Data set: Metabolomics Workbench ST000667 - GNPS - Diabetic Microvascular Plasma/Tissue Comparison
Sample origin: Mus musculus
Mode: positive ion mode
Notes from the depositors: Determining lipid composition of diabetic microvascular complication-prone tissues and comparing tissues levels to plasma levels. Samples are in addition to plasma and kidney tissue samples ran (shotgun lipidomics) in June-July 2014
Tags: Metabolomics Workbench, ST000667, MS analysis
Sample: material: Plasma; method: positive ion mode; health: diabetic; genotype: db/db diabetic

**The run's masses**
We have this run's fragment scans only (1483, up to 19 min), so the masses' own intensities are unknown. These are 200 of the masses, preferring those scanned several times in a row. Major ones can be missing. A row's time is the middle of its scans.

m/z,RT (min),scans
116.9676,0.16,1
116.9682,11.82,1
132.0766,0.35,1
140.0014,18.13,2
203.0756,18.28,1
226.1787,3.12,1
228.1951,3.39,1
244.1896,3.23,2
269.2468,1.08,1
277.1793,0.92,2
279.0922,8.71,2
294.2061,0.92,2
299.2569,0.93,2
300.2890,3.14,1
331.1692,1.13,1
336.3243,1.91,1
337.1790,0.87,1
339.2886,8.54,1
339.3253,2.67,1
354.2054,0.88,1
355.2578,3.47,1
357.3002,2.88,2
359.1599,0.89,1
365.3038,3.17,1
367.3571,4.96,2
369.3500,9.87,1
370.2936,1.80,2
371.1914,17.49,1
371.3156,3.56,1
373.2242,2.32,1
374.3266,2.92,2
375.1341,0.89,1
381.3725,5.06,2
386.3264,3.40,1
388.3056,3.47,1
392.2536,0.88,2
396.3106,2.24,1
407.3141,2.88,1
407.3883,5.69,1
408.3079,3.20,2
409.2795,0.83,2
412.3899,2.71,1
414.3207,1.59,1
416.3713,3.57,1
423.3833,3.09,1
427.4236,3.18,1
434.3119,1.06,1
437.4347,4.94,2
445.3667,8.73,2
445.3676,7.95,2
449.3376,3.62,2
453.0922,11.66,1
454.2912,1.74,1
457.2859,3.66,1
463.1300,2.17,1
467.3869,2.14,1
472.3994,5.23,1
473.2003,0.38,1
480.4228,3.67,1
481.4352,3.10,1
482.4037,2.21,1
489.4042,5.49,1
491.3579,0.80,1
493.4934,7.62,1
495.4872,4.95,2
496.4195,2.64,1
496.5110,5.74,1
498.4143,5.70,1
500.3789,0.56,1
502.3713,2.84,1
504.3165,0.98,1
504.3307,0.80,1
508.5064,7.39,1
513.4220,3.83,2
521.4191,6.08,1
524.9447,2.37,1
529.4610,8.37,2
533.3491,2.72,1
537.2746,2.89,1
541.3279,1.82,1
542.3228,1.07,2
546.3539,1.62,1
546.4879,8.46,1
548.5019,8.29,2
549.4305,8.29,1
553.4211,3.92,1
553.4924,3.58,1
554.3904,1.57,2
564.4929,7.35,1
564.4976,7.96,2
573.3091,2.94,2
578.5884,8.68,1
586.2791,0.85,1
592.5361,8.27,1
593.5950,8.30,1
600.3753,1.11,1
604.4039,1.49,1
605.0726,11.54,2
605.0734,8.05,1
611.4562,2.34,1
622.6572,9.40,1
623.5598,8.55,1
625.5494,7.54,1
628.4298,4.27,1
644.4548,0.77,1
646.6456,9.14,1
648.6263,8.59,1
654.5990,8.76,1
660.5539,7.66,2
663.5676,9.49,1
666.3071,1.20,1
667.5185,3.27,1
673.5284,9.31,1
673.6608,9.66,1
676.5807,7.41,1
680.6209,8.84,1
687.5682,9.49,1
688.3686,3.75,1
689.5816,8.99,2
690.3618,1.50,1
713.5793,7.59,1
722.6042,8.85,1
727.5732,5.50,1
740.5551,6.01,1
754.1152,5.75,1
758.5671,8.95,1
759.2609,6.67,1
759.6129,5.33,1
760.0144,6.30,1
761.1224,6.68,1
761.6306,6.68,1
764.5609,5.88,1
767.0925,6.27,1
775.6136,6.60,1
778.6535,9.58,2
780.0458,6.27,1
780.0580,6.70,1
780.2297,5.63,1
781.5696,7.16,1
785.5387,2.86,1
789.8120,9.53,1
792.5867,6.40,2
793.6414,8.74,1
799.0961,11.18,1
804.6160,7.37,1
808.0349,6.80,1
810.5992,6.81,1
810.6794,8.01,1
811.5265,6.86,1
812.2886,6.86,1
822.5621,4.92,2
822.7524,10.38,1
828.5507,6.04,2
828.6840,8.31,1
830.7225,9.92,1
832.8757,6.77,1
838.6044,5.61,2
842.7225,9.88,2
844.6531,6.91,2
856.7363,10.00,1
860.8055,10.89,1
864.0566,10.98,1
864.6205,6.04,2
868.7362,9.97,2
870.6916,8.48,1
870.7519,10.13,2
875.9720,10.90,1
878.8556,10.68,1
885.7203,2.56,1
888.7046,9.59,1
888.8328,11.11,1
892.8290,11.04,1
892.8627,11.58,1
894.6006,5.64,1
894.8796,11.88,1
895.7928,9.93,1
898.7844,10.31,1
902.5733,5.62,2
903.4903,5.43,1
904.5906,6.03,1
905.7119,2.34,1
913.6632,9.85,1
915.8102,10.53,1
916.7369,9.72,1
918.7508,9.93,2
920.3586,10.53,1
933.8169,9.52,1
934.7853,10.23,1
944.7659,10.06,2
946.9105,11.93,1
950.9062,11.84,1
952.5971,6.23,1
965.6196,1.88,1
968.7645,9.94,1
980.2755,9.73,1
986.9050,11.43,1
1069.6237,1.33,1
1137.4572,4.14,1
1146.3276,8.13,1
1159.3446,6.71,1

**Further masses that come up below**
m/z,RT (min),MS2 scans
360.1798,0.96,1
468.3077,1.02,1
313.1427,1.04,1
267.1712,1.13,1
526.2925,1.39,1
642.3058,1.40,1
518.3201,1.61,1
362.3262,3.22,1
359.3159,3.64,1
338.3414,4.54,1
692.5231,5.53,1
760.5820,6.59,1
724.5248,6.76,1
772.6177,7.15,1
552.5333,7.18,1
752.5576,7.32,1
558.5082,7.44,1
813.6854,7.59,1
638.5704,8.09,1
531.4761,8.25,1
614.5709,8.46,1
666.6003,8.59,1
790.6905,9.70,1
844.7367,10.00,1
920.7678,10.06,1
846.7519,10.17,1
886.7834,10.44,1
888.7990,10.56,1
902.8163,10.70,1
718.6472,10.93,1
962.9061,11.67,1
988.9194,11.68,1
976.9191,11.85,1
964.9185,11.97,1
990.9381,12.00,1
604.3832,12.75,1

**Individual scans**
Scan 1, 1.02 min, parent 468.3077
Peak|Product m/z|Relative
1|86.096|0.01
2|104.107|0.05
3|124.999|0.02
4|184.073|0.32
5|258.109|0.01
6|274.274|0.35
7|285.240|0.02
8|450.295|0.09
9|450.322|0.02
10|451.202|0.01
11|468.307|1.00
lysophosphatidylcholine; LPC 14:0; C22H46NO7P; [M+H]+.
Peak assignments:
  468.307 C22H47NO7P+ (precursor)
  450.295 C22H45NO6P+
  274.274 C16H36NO2+
  184.073 C5H15NO4P+
  104.107 C5H14NO+

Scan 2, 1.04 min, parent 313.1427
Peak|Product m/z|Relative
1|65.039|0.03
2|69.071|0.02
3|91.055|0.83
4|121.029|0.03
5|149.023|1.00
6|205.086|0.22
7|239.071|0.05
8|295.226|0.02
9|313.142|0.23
Tentatively Benzyl butyl phthalate, CCCCOC(=O)c1ccccc1C(=O)OCc1ccccc1 or a related isomer (C19H20O4, [M+H]+). Likely class: Benzene and substituted derivatives.
Peak assignments:
  313.142 C19H21O4+ (precursor)
  239.071 C15H11O3+
  205.086 C12H13O3+
  149.023 C8H5O3+

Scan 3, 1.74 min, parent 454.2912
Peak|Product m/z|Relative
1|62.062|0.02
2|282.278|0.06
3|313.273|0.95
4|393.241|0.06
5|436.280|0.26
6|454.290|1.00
lysophosphatidylethanolamine; LPE 16:0; C21H44NO7P; [M+H]+. The spectrum gives chain length, not branching or attachment site.
Peak assignments:
  454.290 C21H45NO7P+ (precursor)
  436.280 C21H43NO6P+
  393.241 C19H38O6P+
  313.273 C19H37O3+
  282.278 C18H36NO+

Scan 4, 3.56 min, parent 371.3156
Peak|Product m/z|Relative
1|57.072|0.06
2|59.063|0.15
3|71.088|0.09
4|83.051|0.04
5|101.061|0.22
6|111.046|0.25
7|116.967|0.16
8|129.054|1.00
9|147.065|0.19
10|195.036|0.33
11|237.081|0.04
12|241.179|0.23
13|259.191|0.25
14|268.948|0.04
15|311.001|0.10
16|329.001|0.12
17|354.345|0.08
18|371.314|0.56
[M+H]+ of C22H42O4; best candidate, uncertain: Di(2-ethylhexyl) adipate, CCCCC(CC)COC(=O)CCCCC(=O)OCC(CC)CCCC. Likely class: Fatty Acyls.
Possible structures for C22H42O4 [M+H]+ (probability):
  Di(2-ethylhexyl) adipate, CCCCC(CC)COC(=O)CCCCC(=O)OCC(CC)CCCC, p=0.53
  Dioctyl adipate, CCCCCCCCOC(=O)CCCCC(=O)OCCCCCCCC, p=0.05
  something else, p=0.42
Peak assignments:
  371.314 C22H43O4+ (precursor)
  259.191 C14H27O4+
  241.179 C14H25O3+
  147.065 C6H11O4+
  129.054 C6H9O3+
  101.061 C5H9O2+

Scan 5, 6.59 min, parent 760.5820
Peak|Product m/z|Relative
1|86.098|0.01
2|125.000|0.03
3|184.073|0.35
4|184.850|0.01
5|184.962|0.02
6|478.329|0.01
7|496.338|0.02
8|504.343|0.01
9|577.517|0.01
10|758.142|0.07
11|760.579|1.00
Fragments are those of a phosphatidylcholine. Mass fits PC 34:1, C42H82NO8P, as [M+H]+.
Peak assignments:
  760.579 C42H83NO8P+ (precursor)
  496.338 C24H51NO7P+
  184.073 C5H15NO4P+
  125.000 C2H6O4P+

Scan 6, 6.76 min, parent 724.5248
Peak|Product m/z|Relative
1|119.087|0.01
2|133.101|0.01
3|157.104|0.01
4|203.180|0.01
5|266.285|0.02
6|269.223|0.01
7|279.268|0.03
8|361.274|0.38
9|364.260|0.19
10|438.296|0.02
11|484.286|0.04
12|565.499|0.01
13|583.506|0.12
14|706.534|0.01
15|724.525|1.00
A weak lead: PE O-36:5, C41H74NO7P, [M+H]+.
Peak assignments:
  724.525 C41H75NO7P+ (precursor)
  583.506 C39H67O3+
  438.296 C21H45NO6P+
  364.260 C18H39NO4P+
  361.274 C23H37O3+
  279.268 C19H35O+
  266.285 C18H36N+

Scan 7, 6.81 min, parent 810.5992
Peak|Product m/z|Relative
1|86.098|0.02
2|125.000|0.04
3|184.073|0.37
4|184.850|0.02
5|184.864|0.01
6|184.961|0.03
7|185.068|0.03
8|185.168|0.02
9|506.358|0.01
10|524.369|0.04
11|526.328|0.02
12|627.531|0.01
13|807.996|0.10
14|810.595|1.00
[M+H]+ of PC 38:4, C46H84NO8P (rule-based lipid annotation). Sum composition; the individual chains are not resolved.
Peak assignments:
  810.595 C46H85NO8P+ (precursor)
  526.328 C28H49NO6P+
  524.369 C26H55NO7P+
  184.073 C5H15NO4P+
  125.000 C2H6O4P+

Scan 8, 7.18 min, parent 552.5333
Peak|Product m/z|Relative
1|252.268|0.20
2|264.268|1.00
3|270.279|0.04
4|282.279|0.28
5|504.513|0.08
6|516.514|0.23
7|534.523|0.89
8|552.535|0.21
Lipid: Cer 18:1;O2/17:0 (C35H69NO3, [M+H]+).
Peak assignments:
  552.535 C35H70NO3+ (precursor)
  534.523 C35H68NO2+
  516.514 C35H66NO+
  504.513 C34H66NO+
  282.279 C18H36NO+
  270.279 C17H36NO+
  264.268 C18H34N+
  252.268 C17H34N+

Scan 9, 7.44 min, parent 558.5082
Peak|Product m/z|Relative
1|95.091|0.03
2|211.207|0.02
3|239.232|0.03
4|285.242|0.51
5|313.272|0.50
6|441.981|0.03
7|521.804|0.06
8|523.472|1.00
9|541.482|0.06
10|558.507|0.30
Lipid: DG 14:0_16:0 (C33H64O5, [M+NH4]+).
Peak assignments:
  558.507 C33H68NO5+ (precursor)
  541.482 C33H65O5+
  523.472 C33H63O4+
  313.272 C19H37O3+
  285.242 C17H33O3+

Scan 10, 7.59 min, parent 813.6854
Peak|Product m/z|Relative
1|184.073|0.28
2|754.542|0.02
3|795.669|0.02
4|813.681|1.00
Likely the lipid SM 42:2;O2 (C47H93N2O6P, [M+H]+).
Peak assignments:
  813.681 C47H94N2O6P+ (precursor)
  795.669 C47H92N2O5P+
  184.073 C5H15NO4P+

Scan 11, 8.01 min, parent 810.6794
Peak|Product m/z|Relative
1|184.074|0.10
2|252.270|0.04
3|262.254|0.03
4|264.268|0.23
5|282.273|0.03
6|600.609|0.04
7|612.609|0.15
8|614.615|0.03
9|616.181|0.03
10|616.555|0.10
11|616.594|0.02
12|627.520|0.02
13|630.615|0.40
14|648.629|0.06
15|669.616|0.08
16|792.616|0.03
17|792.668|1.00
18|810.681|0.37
A weak lead: HexCer 42:2;O2, C48H91NO8, [M+H]+.
Peak assignments:
  810.681 C48H92NO8+ (precursor)
  792.668 C48H90NO7+
  669.616 C45H81O3+
  648.629 C42H82NO3+
  630.615 C42H80NO2+
  616.555 C36H74NO6+
  612.609 C42H78NO+
  264.268 C18H34N+

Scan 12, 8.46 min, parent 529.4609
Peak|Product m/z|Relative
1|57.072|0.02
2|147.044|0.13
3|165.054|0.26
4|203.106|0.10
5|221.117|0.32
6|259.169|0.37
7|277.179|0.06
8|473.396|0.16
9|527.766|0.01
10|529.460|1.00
Tentatively CCCCCCCCCCCCCCCCCCOC(=O)C=Cc1cc(C(C)(C)C)c(O)c(C(C)(C)C)c1 or a related isomer (C35H60O3, [M+H]+).
Peak assignments:
  529.460 C35H61O3+ (precursor)
  473.396 C31H53O3+
  277.179 C17H25O3+
  259.169 C17H23O2+
  221.117 C13H17O3+
  203.106 C13H15O2+
  165.054 C9H9O3+
  147.044 C9H7O2+

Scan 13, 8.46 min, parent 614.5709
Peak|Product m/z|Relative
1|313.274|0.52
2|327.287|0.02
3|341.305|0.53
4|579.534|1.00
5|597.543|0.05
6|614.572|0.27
Level 3: DG 16:0_18:0 | C37H72O5 | [M+NH4]+.
Peak assignments:
  614.572 C37H76NO5+ (precursor)
  597.543 C37H73O5+
  579.534 C37H71O4+
  341.305 C21H41O3+
  313.274 C19H37O3+

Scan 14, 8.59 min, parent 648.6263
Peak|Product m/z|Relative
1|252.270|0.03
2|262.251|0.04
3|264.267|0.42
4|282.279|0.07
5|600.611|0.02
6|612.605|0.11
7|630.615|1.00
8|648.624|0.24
Level 3: Cer 18:1;O2/24:1 | C42H81NO3 | [M+H]+.
Peak assignments:
  648.624 C42H82NO3+ (precursor)
  630.615 C42H80NO2+
  612.605 C42H78NO+
  282.279 C18H36NO+
  264.267 C18H34N+

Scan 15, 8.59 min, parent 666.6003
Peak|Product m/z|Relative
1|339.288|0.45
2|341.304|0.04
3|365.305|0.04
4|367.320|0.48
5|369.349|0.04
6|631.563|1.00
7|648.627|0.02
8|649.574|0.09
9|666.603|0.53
diacylglycerol; DG 18:1_20:1; C41H76O5; [M+NH4]+. Double-bond positions are not determined.
Peak assignments:
  666.603 C41H80NO5+ (precursor)
  649.574 C41H77O5+
  631.563 C41H75O4+
  367.320 C23H43O3+
  341.304 C21H41O3+
  339.288 C21H39O3+

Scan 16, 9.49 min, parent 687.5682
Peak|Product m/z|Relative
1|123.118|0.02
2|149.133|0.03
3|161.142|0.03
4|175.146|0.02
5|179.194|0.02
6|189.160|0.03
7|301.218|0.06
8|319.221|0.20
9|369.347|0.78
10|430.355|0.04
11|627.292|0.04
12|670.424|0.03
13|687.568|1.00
A weak lead: CE 18:2;O, C45H76O3, [M+Na]+. Another ion of the same compound would help confirm this.
Peak assignments:
  687.568 C45H76NaO3+ (precursor)
  301.218 C20H29O2+

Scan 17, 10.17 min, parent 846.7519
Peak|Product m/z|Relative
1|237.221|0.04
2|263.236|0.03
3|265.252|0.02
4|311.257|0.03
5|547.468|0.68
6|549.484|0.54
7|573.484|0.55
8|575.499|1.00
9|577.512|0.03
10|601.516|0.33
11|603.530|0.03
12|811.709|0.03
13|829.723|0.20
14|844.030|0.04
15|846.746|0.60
Lipid: TG 50:3 (C53H96O6, [M+NH4]+).
Peak assignments:
  846.746 C53H100NO6+ (precursor)
  601.516 C39H69O4+

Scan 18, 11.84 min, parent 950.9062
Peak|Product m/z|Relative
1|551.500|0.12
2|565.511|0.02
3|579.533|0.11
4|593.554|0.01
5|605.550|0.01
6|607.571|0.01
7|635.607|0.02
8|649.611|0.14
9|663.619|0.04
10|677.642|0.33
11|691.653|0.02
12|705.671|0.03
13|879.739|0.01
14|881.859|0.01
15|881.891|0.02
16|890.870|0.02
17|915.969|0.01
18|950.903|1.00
Lipid: TG 57:0 (C60H116O6, [M+NH4]+). Only the total of carbons and double bonds is known.
Peak assignments:
  950.903 C60H120NO6+ (precursor)
  881.891 C57H117O5+
  677.642 C44H85O4+
  649.611 C42H81O4+
  593.554 C38H73O4+
  579.533 C37H71O4+

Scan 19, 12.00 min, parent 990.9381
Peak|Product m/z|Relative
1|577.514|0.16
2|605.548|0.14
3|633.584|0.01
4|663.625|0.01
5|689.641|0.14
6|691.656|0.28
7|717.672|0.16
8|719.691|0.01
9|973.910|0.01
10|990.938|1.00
Level 3: TG 60:1 | C63H120O6 | [M+NH4]+. Sum composition; the individual chains are not resolved.
Peak assignments:
  990.938 C63H124NO6+ (precursor)
  717.672 C47H89O4+
  691.656 C45H87O4+
  689.641 C45H85O4+
  663.625 C43H83O4+
  605.548 C39H73O4+

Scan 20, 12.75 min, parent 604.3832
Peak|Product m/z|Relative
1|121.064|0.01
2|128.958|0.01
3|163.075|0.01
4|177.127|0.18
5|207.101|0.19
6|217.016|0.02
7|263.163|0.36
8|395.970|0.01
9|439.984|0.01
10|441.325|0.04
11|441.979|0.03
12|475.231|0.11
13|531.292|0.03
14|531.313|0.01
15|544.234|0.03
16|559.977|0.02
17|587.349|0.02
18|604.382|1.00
Cc1cc(CCC(=O)OCCOCCOCCOC(=O)CCc2cc(C)c(O)c(C(C)(C)C)c2)cc(C(C)(C)C)c1O or a close isomer (C34H50O8, [M+NH4]+). Likely class: Benzene and substituted derivatives.
Possible structures for C34H50O8 [M+NH4]+ (probability):
  Cc1cc(CCC(=O)OCCOCCOCCOC(=O)CCc2cc(C)c(O)c(C(C)(C)C)c2)cc(C(C)(C)C)c1O, p=0.40
  Cc1cc(O)c(C(C)(C)C)cc1CCC(=O)OCCOCCOCCOC(=O)CCc1cc(C(C)(C)C)c(O)cc1C, p=0.05
  something else, p=0.55
Peak assignments:
  604.382 C34H54NO8+ (precursor)
  475.231 C26H35O8+
  441.325 C28H43NO3+•
  263.163 C16H23O3+
  207.101 C12H15O3+
  177.127 C12H17O+

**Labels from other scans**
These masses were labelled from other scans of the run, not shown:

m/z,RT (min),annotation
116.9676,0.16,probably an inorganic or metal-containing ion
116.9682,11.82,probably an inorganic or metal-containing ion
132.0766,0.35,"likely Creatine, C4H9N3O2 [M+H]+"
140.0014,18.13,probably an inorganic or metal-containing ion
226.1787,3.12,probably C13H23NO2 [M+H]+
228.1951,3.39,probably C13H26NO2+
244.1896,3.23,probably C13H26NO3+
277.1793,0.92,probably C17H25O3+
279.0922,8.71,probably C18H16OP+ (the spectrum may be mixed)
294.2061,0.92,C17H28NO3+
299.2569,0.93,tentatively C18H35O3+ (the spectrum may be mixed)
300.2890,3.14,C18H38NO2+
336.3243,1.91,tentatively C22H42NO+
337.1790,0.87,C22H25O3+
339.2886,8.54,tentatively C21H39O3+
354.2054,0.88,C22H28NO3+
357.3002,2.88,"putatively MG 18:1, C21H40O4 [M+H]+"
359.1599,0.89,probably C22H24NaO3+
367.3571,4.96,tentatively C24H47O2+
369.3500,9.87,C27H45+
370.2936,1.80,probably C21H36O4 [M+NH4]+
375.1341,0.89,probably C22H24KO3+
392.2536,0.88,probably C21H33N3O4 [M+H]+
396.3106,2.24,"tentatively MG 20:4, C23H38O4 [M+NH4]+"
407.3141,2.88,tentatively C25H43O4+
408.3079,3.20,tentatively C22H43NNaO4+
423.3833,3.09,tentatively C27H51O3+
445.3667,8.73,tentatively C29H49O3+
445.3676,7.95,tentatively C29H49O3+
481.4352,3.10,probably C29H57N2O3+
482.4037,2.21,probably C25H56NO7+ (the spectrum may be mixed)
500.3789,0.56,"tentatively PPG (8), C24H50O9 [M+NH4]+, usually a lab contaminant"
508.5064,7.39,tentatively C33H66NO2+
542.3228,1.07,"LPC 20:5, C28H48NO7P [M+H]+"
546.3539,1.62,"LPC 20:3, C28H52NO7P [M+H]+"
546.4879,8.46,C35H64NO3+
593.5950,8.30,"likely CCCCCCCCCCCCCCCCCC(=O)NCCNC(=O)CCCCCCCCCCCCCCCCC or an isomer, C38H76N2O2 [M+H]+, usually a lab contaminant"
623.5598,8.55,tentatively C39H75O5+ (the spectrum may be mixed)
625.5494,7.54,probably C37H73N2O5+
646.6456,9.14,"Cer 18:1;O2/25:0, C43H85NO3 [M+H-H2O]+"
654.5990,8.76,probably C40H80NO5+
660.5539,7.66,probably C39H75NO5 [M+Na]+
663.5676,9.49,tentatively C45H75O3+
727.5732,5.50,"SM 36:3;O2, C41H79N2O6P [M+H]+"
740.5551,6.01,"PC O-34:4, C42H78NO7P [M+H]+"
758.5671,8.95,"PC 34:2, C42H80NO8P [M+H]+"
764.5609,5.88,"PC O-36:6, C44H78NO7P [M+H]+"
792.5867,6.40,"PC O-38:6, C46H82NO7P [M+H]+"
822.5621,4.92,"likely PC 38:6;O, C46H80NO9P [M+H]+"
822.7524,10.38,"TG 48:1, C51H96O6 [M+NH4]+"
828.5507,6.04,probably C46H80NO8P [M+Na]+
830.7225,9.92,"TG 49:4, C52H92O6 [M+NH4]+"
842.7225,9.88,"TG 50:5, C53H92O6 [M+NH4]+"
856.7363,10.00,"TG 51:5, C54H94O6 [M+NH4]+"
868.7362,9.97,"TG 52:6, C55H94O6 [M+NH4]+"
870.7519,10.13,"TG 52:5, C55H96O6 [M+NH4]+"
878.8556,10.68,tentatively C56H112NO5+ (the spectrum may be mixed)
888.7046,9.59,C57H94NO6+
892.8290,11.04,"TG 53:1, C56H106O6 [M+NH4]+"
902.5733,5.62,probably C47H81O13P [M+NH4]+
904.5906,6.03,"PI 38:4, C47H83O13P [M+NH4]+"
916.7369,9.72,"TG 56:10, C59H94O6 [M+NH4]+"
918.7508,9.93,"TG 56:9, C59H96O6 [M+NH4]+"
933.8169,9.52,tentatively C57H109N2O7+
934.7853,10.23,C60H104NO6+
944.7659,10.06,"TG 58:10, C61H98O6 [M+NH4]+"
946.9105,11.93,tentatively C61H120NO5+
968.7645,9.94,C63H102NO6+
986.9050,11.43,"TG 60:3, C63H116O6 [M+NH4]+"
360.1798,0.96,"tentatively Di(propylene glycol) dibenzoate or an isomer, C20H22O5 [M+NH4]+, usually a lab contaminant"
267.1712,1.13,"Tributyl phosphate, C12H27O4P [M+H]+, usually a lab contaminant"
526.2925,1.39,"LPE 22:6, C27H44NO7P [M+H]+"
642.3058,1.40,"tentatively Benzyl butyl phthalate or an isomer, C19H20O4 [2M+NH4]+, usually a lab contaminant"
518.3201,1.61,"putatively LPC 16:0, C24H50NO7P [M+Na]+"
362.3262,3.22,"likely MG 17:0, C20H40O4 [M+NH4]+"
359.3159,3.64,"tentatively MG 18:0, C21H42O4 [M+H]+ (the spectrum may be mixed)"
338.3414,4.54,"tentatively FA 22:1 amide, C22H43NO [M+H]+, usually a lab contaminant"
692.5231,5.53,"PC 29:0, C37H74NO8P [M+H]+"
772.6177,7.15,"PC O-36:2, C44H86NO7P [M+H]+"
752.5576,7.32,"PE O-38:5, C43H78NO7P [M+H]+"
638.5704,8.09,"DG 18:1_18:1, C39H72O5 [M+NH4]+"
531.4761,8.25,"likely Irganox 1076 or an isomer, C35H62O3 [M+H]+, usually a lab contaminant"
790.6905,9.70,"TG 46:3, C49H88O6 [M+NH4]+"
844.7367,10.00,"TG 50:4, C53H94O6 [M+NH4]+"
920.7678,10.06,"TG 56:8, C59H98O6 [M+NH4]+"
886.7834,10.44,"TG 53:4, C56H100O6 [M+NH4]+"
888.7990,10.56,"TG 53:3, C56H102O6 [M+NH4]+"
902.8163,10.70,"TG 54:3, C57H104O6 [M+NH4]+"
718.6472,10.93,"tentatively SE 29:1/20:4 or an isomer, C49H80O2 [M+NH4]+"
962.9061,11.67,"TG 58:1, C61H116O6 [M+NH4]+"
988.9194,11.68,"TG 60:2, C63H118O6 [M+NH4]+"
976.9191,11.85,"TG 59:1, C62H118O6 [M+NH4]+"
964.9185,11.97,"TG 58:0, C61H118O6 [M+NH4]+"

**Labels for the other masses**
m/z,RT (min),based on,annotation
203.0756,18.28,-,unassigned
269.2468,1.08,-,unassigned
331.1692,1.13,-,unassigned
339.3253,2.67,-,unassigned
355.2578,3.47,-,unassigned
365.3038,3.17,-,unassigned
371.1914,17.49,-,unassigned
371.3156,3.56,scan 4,"tentatively Di(2-ethylhexyl) adipate, C22H42O4 [M+H]+, usually a lab contaminant"
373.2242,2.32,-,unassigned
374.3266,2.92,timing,probably [M+NH4]+ of the molecule that gives 357.3002 (putatively MG 18:1)
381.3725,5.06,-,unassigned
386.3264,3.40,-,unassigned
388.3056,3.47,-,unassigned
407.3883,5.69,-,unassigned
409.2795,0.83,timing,probably [M+NH4]+ of the molecule that gives 392.2536 (C21H33N3O4)
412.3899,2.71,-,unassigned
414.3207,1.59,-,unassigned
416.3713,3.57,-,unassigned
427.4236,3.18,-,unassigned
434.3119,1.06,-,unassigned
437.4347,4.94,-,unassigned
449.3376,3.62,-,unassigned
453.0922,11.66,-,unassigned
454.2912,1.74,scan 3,"LPE 16:0, C21H44NO7P [M+H]+"
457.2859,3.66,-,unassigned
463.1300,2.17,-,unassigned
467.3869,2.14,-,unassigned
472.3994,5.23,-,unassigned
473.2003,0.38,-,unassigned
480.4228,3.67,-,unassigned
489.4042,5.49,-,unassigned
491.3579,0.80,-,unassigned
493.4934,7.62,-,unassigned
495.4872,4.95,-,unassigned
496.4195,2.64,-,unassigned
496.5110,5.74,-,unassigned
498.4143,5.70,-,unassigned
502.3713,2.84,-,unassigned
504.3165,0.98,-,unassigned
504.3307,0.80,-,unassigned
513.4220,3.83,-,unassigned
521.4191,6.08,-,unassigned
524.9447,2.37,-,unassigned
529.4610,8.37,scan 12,"tentatively CCCCCCCCCCCCCCCCCCOC(=O)C=Cc1cc(C(C)(C)C)c(O)c(C(C)(C)C)c1 or an isomer, C35H60O3 [M+H]+, usually a lab contaminant"
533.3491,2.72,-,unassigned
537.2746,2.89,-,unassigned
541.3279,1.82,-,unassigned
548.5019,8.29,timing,"probably [M+NH4]+ of the molecule that gives 531.4761 (likely Irganox 1076 or an isomer), usually a lab contaminant"
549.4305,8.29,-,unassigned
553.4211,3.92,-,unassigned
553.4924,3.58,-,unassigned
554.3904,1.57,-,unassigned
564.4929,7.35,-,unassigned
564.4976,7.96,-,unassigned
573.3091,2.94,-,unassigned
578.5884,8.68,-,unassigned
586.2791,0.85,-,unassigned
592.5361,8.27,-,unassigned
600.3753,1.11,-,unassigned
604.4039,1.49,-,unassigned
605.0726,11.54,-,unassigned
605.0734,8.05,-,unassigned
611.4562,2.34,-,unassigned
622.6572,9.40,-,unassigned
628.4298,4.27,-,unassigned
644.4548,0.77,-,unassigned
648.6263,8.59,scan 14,"Cer 18:1;O2/24:1, C42H81NO3 [M+H]+"
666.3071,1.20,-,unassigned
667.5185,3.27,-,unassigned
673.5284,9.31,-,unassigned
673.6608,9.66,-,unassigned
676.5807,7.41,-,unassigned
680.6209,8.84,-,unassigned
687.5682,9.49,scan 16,"tentatively CE 18:2;O, C45H76O3 [M+Na]+"
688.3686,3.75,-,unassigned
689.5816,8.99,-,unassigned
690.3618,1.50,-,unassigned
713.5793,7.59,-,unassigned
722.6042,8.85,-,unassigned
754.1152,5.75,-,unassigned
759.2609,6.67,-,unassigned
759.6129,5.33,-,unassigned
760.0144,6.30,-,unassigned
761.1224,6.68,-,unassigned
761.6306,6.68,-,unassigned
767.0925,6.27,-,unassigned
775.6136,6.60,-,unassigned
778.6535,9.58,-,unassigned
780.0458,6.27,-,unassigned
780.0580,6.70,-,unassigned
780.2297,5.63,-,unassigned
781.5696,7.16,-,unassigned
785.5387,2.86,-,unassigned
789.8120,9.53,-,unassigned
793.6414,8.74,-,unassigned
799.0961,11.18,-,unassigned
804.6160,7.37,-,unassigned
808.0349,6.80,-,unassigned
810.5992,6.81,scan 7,"PC 38:4, C46H84NO8P [M+H]+"
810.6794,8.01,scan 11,"tentatively HexCer 42:2;O2, C48H91NO8 [M+H]+"
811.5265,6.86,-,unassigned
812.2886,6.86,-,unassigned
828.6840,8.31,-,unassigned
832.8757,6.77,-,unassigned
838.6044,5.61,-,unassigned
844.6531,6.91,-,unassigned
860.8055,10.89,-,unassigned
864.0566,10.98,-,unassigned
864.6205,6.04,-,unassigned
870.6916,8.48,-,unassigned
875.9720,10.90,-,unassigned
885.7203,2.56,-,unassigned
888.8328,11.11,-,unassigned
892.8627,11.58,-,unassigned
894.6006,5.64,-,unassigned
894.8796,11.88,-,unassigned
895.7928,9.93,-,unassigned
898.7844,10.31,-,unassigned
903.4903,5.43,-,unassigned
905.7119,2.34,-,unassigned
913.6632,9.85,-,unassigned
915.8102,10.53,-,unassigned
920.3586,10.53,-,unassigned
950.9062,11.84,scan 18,"TG 57:0, C60H116O6 [M+NH4]+"
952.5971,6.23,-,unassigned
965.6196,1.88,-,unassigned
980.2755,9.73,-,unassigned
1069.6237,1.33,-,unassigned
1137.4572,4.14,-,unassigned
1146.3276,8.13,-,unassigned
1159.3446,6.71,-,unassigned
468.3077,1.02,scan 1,"LPC 14:0, C22H46NO7P [M+H]+"
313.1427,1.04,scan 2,"tentatively Benzyl butyl phthalate or an isomer, C19H20O4 [M+H]+, usually a lab contaminant"
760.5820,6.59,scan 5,"PC 34:1, C42H82NO8P [M+H]+"
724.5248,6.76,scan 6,"tentatively PE O-36:5, C41H74NO7P [M+H]+"
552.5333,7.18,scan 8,"Cer 18:1;O2/17:0, C35H69NO3 [M+H]+"
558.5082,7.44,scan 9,"DG 14:0_16:0, C33H64O5 [M+NH4]+"
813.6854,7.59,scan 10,"likely SM 42:2;O2, C47H93N2O6P [M+H]+"
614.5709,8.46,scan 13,"DG 16:0_18:0, C37H72O5 [M+NH4]+"
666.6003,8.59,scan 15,"DG 18:1_20:1, C41H76O5 [M+NH4]+"
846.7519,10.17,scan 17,"TG 50:3, C53H96O6 [M+NH4]+"
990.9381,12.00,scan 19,"TG 60:1, C63H120O6 [M+NH4]+"
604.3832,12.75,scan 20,"Cc1cc(CCC(=O)OCCOCCOCCOC(=O)CCc2cc(C)c(O)c(C(C)(C)C)c2)cc(C(C)(C)C)c1O or an isomer, C34H50O8 [M+NH4]+, usually a lab contaminant"

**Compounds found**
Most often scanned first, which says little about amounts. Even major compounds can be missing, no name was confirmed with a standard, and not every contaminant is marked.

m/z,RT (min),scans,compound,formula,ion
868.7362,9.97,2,TG 52:6,C55H94O6,[M+NH4]+
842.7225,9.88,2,TG 50:5,C53H92O6,[M+NH4]+
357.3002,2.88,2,putatively MG 18:1,C21H40O4,[M+H]+
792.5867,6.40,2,PC O-38:6,C46H82NO7P,[M+H]+
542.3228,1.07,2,LPC 20:5,C28H48NO7P,[M+H]+
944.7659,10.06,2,TG 58:10,C61H98O6,[M+NH4]+
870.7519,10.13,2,TG 52:5,C55H96O6,[M+NH4]+
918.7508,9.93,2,TG 56:9,C59H96O6,[M+NH4]+
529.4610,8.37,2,"tentatively CCCCCCCCCCCCCCCCCCOC(=O)C=Cc1cc(C(C)(C)C)c(O)c(C(C)(C)C)c1 or an isomer, usually a lab contaminant",C35H60O3,[M+H]+
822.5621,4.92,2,likely PC 38:6;O,C46H80NO9P,[M+H]+
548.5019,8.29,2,"likely Irganox 1076 or an isomer, usually a lab contaminant",C35H62O3,probably [M+NH4]+
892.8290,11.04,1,TG 53:1,C56H106O6,[M+NH4]+
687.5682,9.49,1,tentatively CE 18:2;O,C45H76O3,[M+Na]+
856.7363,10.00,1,TG 51:5,C54H94O6,[M+NH4]+
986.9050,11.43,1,TG 60:3,C63H116O6,[M+NH4]+
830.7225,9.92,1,TG 49:4,C52H92O6,[M+NH4]+
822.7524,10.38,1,TG 48:1,C51H96O6,[M+NH4]+
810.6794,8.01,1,tentatively HexCer 42:2;O2,C48H91NO8,[M+H]+
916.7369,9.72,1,TG 56:10,C59H94O6,[M+NH4]+
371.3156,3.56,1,"tentatively Di(2-ethylhexyl) adipate, usually a lab contaminant",C22H42O4,[M+H]+
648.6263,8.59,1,Cer 18:1;O2/24:1,C42H81NO3,[M+H]+
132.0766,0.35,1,likely Creatine,C4H9N3O2,[M+H]+
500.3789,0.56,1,"tentatively PPG (8), usually a lab contaminant",C24H50O9,[M+NH4]+
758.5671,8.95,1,PC 34:2,C42H80NO8P,[M+H]+
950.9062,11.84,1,TG 57:0,C60H116O6,[M+NH4]+
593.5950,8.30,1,"likely CCCCCCCCCCCCCCCCCC(=O)NCCNC(=O)CCCCCCCCCCCCCCCCC or an isomer, usually a lab contaminant",C38H76N2O2,[M+H]+
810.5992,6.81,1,PC 38:4,C46H84NO8P,[M+H]+
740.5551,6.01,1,PC O-34:4,C42H78NO7P,[M+H]+
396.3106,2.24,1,tentatively MG 20:4,C23H38O4,[M+NH4]+
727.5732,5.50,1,SM 36:3;O2,C41H79N2O6P,[M+H]+
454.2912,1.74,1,LPE 16:0,C21H44NO7P,[M+H]+
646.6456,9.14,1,Cer 18:1;O2/25:0,C43H85NO3,[M+H-H2O]+
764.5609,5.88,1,PC O-36:6,C44H78NO7P,[M+H]+
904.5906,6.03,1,PI 38:4,C47H83O13P,[M+NH4]+
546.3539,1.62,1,LPC 20:3,C28H52NO7P,[M+H]+
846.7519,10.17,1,TG 50:3,C53H96O6,[M+NH4]+
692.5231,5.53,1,PC 29:0,C37H74NO8P,[M+H]+
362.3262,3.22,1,likely MG 17:0,C20H40O4,[M+NH4]+
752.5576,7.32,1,PE O-38:5,C43H78NO7P,[M+H]+
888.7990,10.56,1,TG 53:3,C56H102O6,[M+NH4]+
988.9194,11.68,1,TG 60:2,C63H118O6,[M+NH4]+
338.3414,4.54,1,"tentatively FA 22:1 amide, usually a lab contaminant",C22H43NO,[M+H]+
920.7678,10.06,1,TG 56:8,C59H98O6,[M+NH4]+
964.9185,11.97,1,TG 58:0,C61H118O6,[M+NH4]+
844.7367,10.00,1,TG 50:4,C53H94O6,[M+NH4]+
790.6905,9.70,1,TG 46:3,C49H88O6,[M+NH4]+
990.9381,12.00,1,TG 60:1,C63H120O6,[M+NH4]+
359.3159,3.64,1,tentatively MG 18:0 (the spectrum may be mixed),C21H42O4,[M+H]+
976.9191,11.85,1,TG 59:1,C62H118O6,[M+NH4]+
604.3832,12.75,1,"Cc1cc(CCC(=O)OCCOCCOCCOC(=O)CCc2cc(C)c(O)c(C(C)(C)C)c2)cc(C(C)(C)C)c1O or an isomer, usually a lab contaminant",C34H50O8,[M+NH4]+
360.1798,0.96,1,"tentatively Di(propylene glycol) dibenzoate or an isomer, usually a lab contaminant",C20H22O5,[M+NH4]+
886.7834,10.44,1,TG 53:4,C56H100O6,[M+NH4]+
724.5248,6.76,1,tentatively PE O-36:5,C41H74NO7P,[M+H]+
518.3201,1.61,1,putatively LPC 16:0,C24H50NO7P,[M+Na]+
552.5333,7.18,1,Cer 18:1;O2/17:0,C35H69NO3,[M+H]+
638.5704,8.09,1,DG 18:1_18:1,C39H72O5,[M+NH4]+
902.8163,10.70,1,TG 54:3,C57H104O6,[M+NH4]+
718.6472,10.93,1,tentatively SE 29:1/20:4 or an isomer,C49H80O2,[M+NH4]+
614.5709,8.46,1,DG 16:0_18:0,C37H72O5,[M+NH4]+
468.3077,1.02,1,LPC 14:0,C22H46NO7P,[M+H]+
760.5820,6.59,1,PC 34:1,C42H82NO8P,[M+H]+
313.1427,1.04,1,"tentatively Benzyl butyl phthalate or an isomer, usually a lab contaminant",C19H20O4,[M+H]+
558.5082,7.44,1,DG 14:0_16:0,C33H64O5,[M+NH4]+
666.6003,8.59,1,DG 18:1_20:1,C41H76O5,[M+NH4]+
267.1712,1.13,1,"Tributyl phosphate, usually a lab contaminant",C12H27O4P,[M+H]+
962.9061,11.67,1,TG 58:1,C61H116O6,[M+NH4]+
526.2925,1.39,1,LPE 22:6,C27H44NO7P,[M+H]+
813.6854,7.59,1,likely SM 42:2;O2,C47H93N2O6P,[M+H]+
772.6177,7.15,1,PC O-36:2,C44H86NO7P,[M+H]+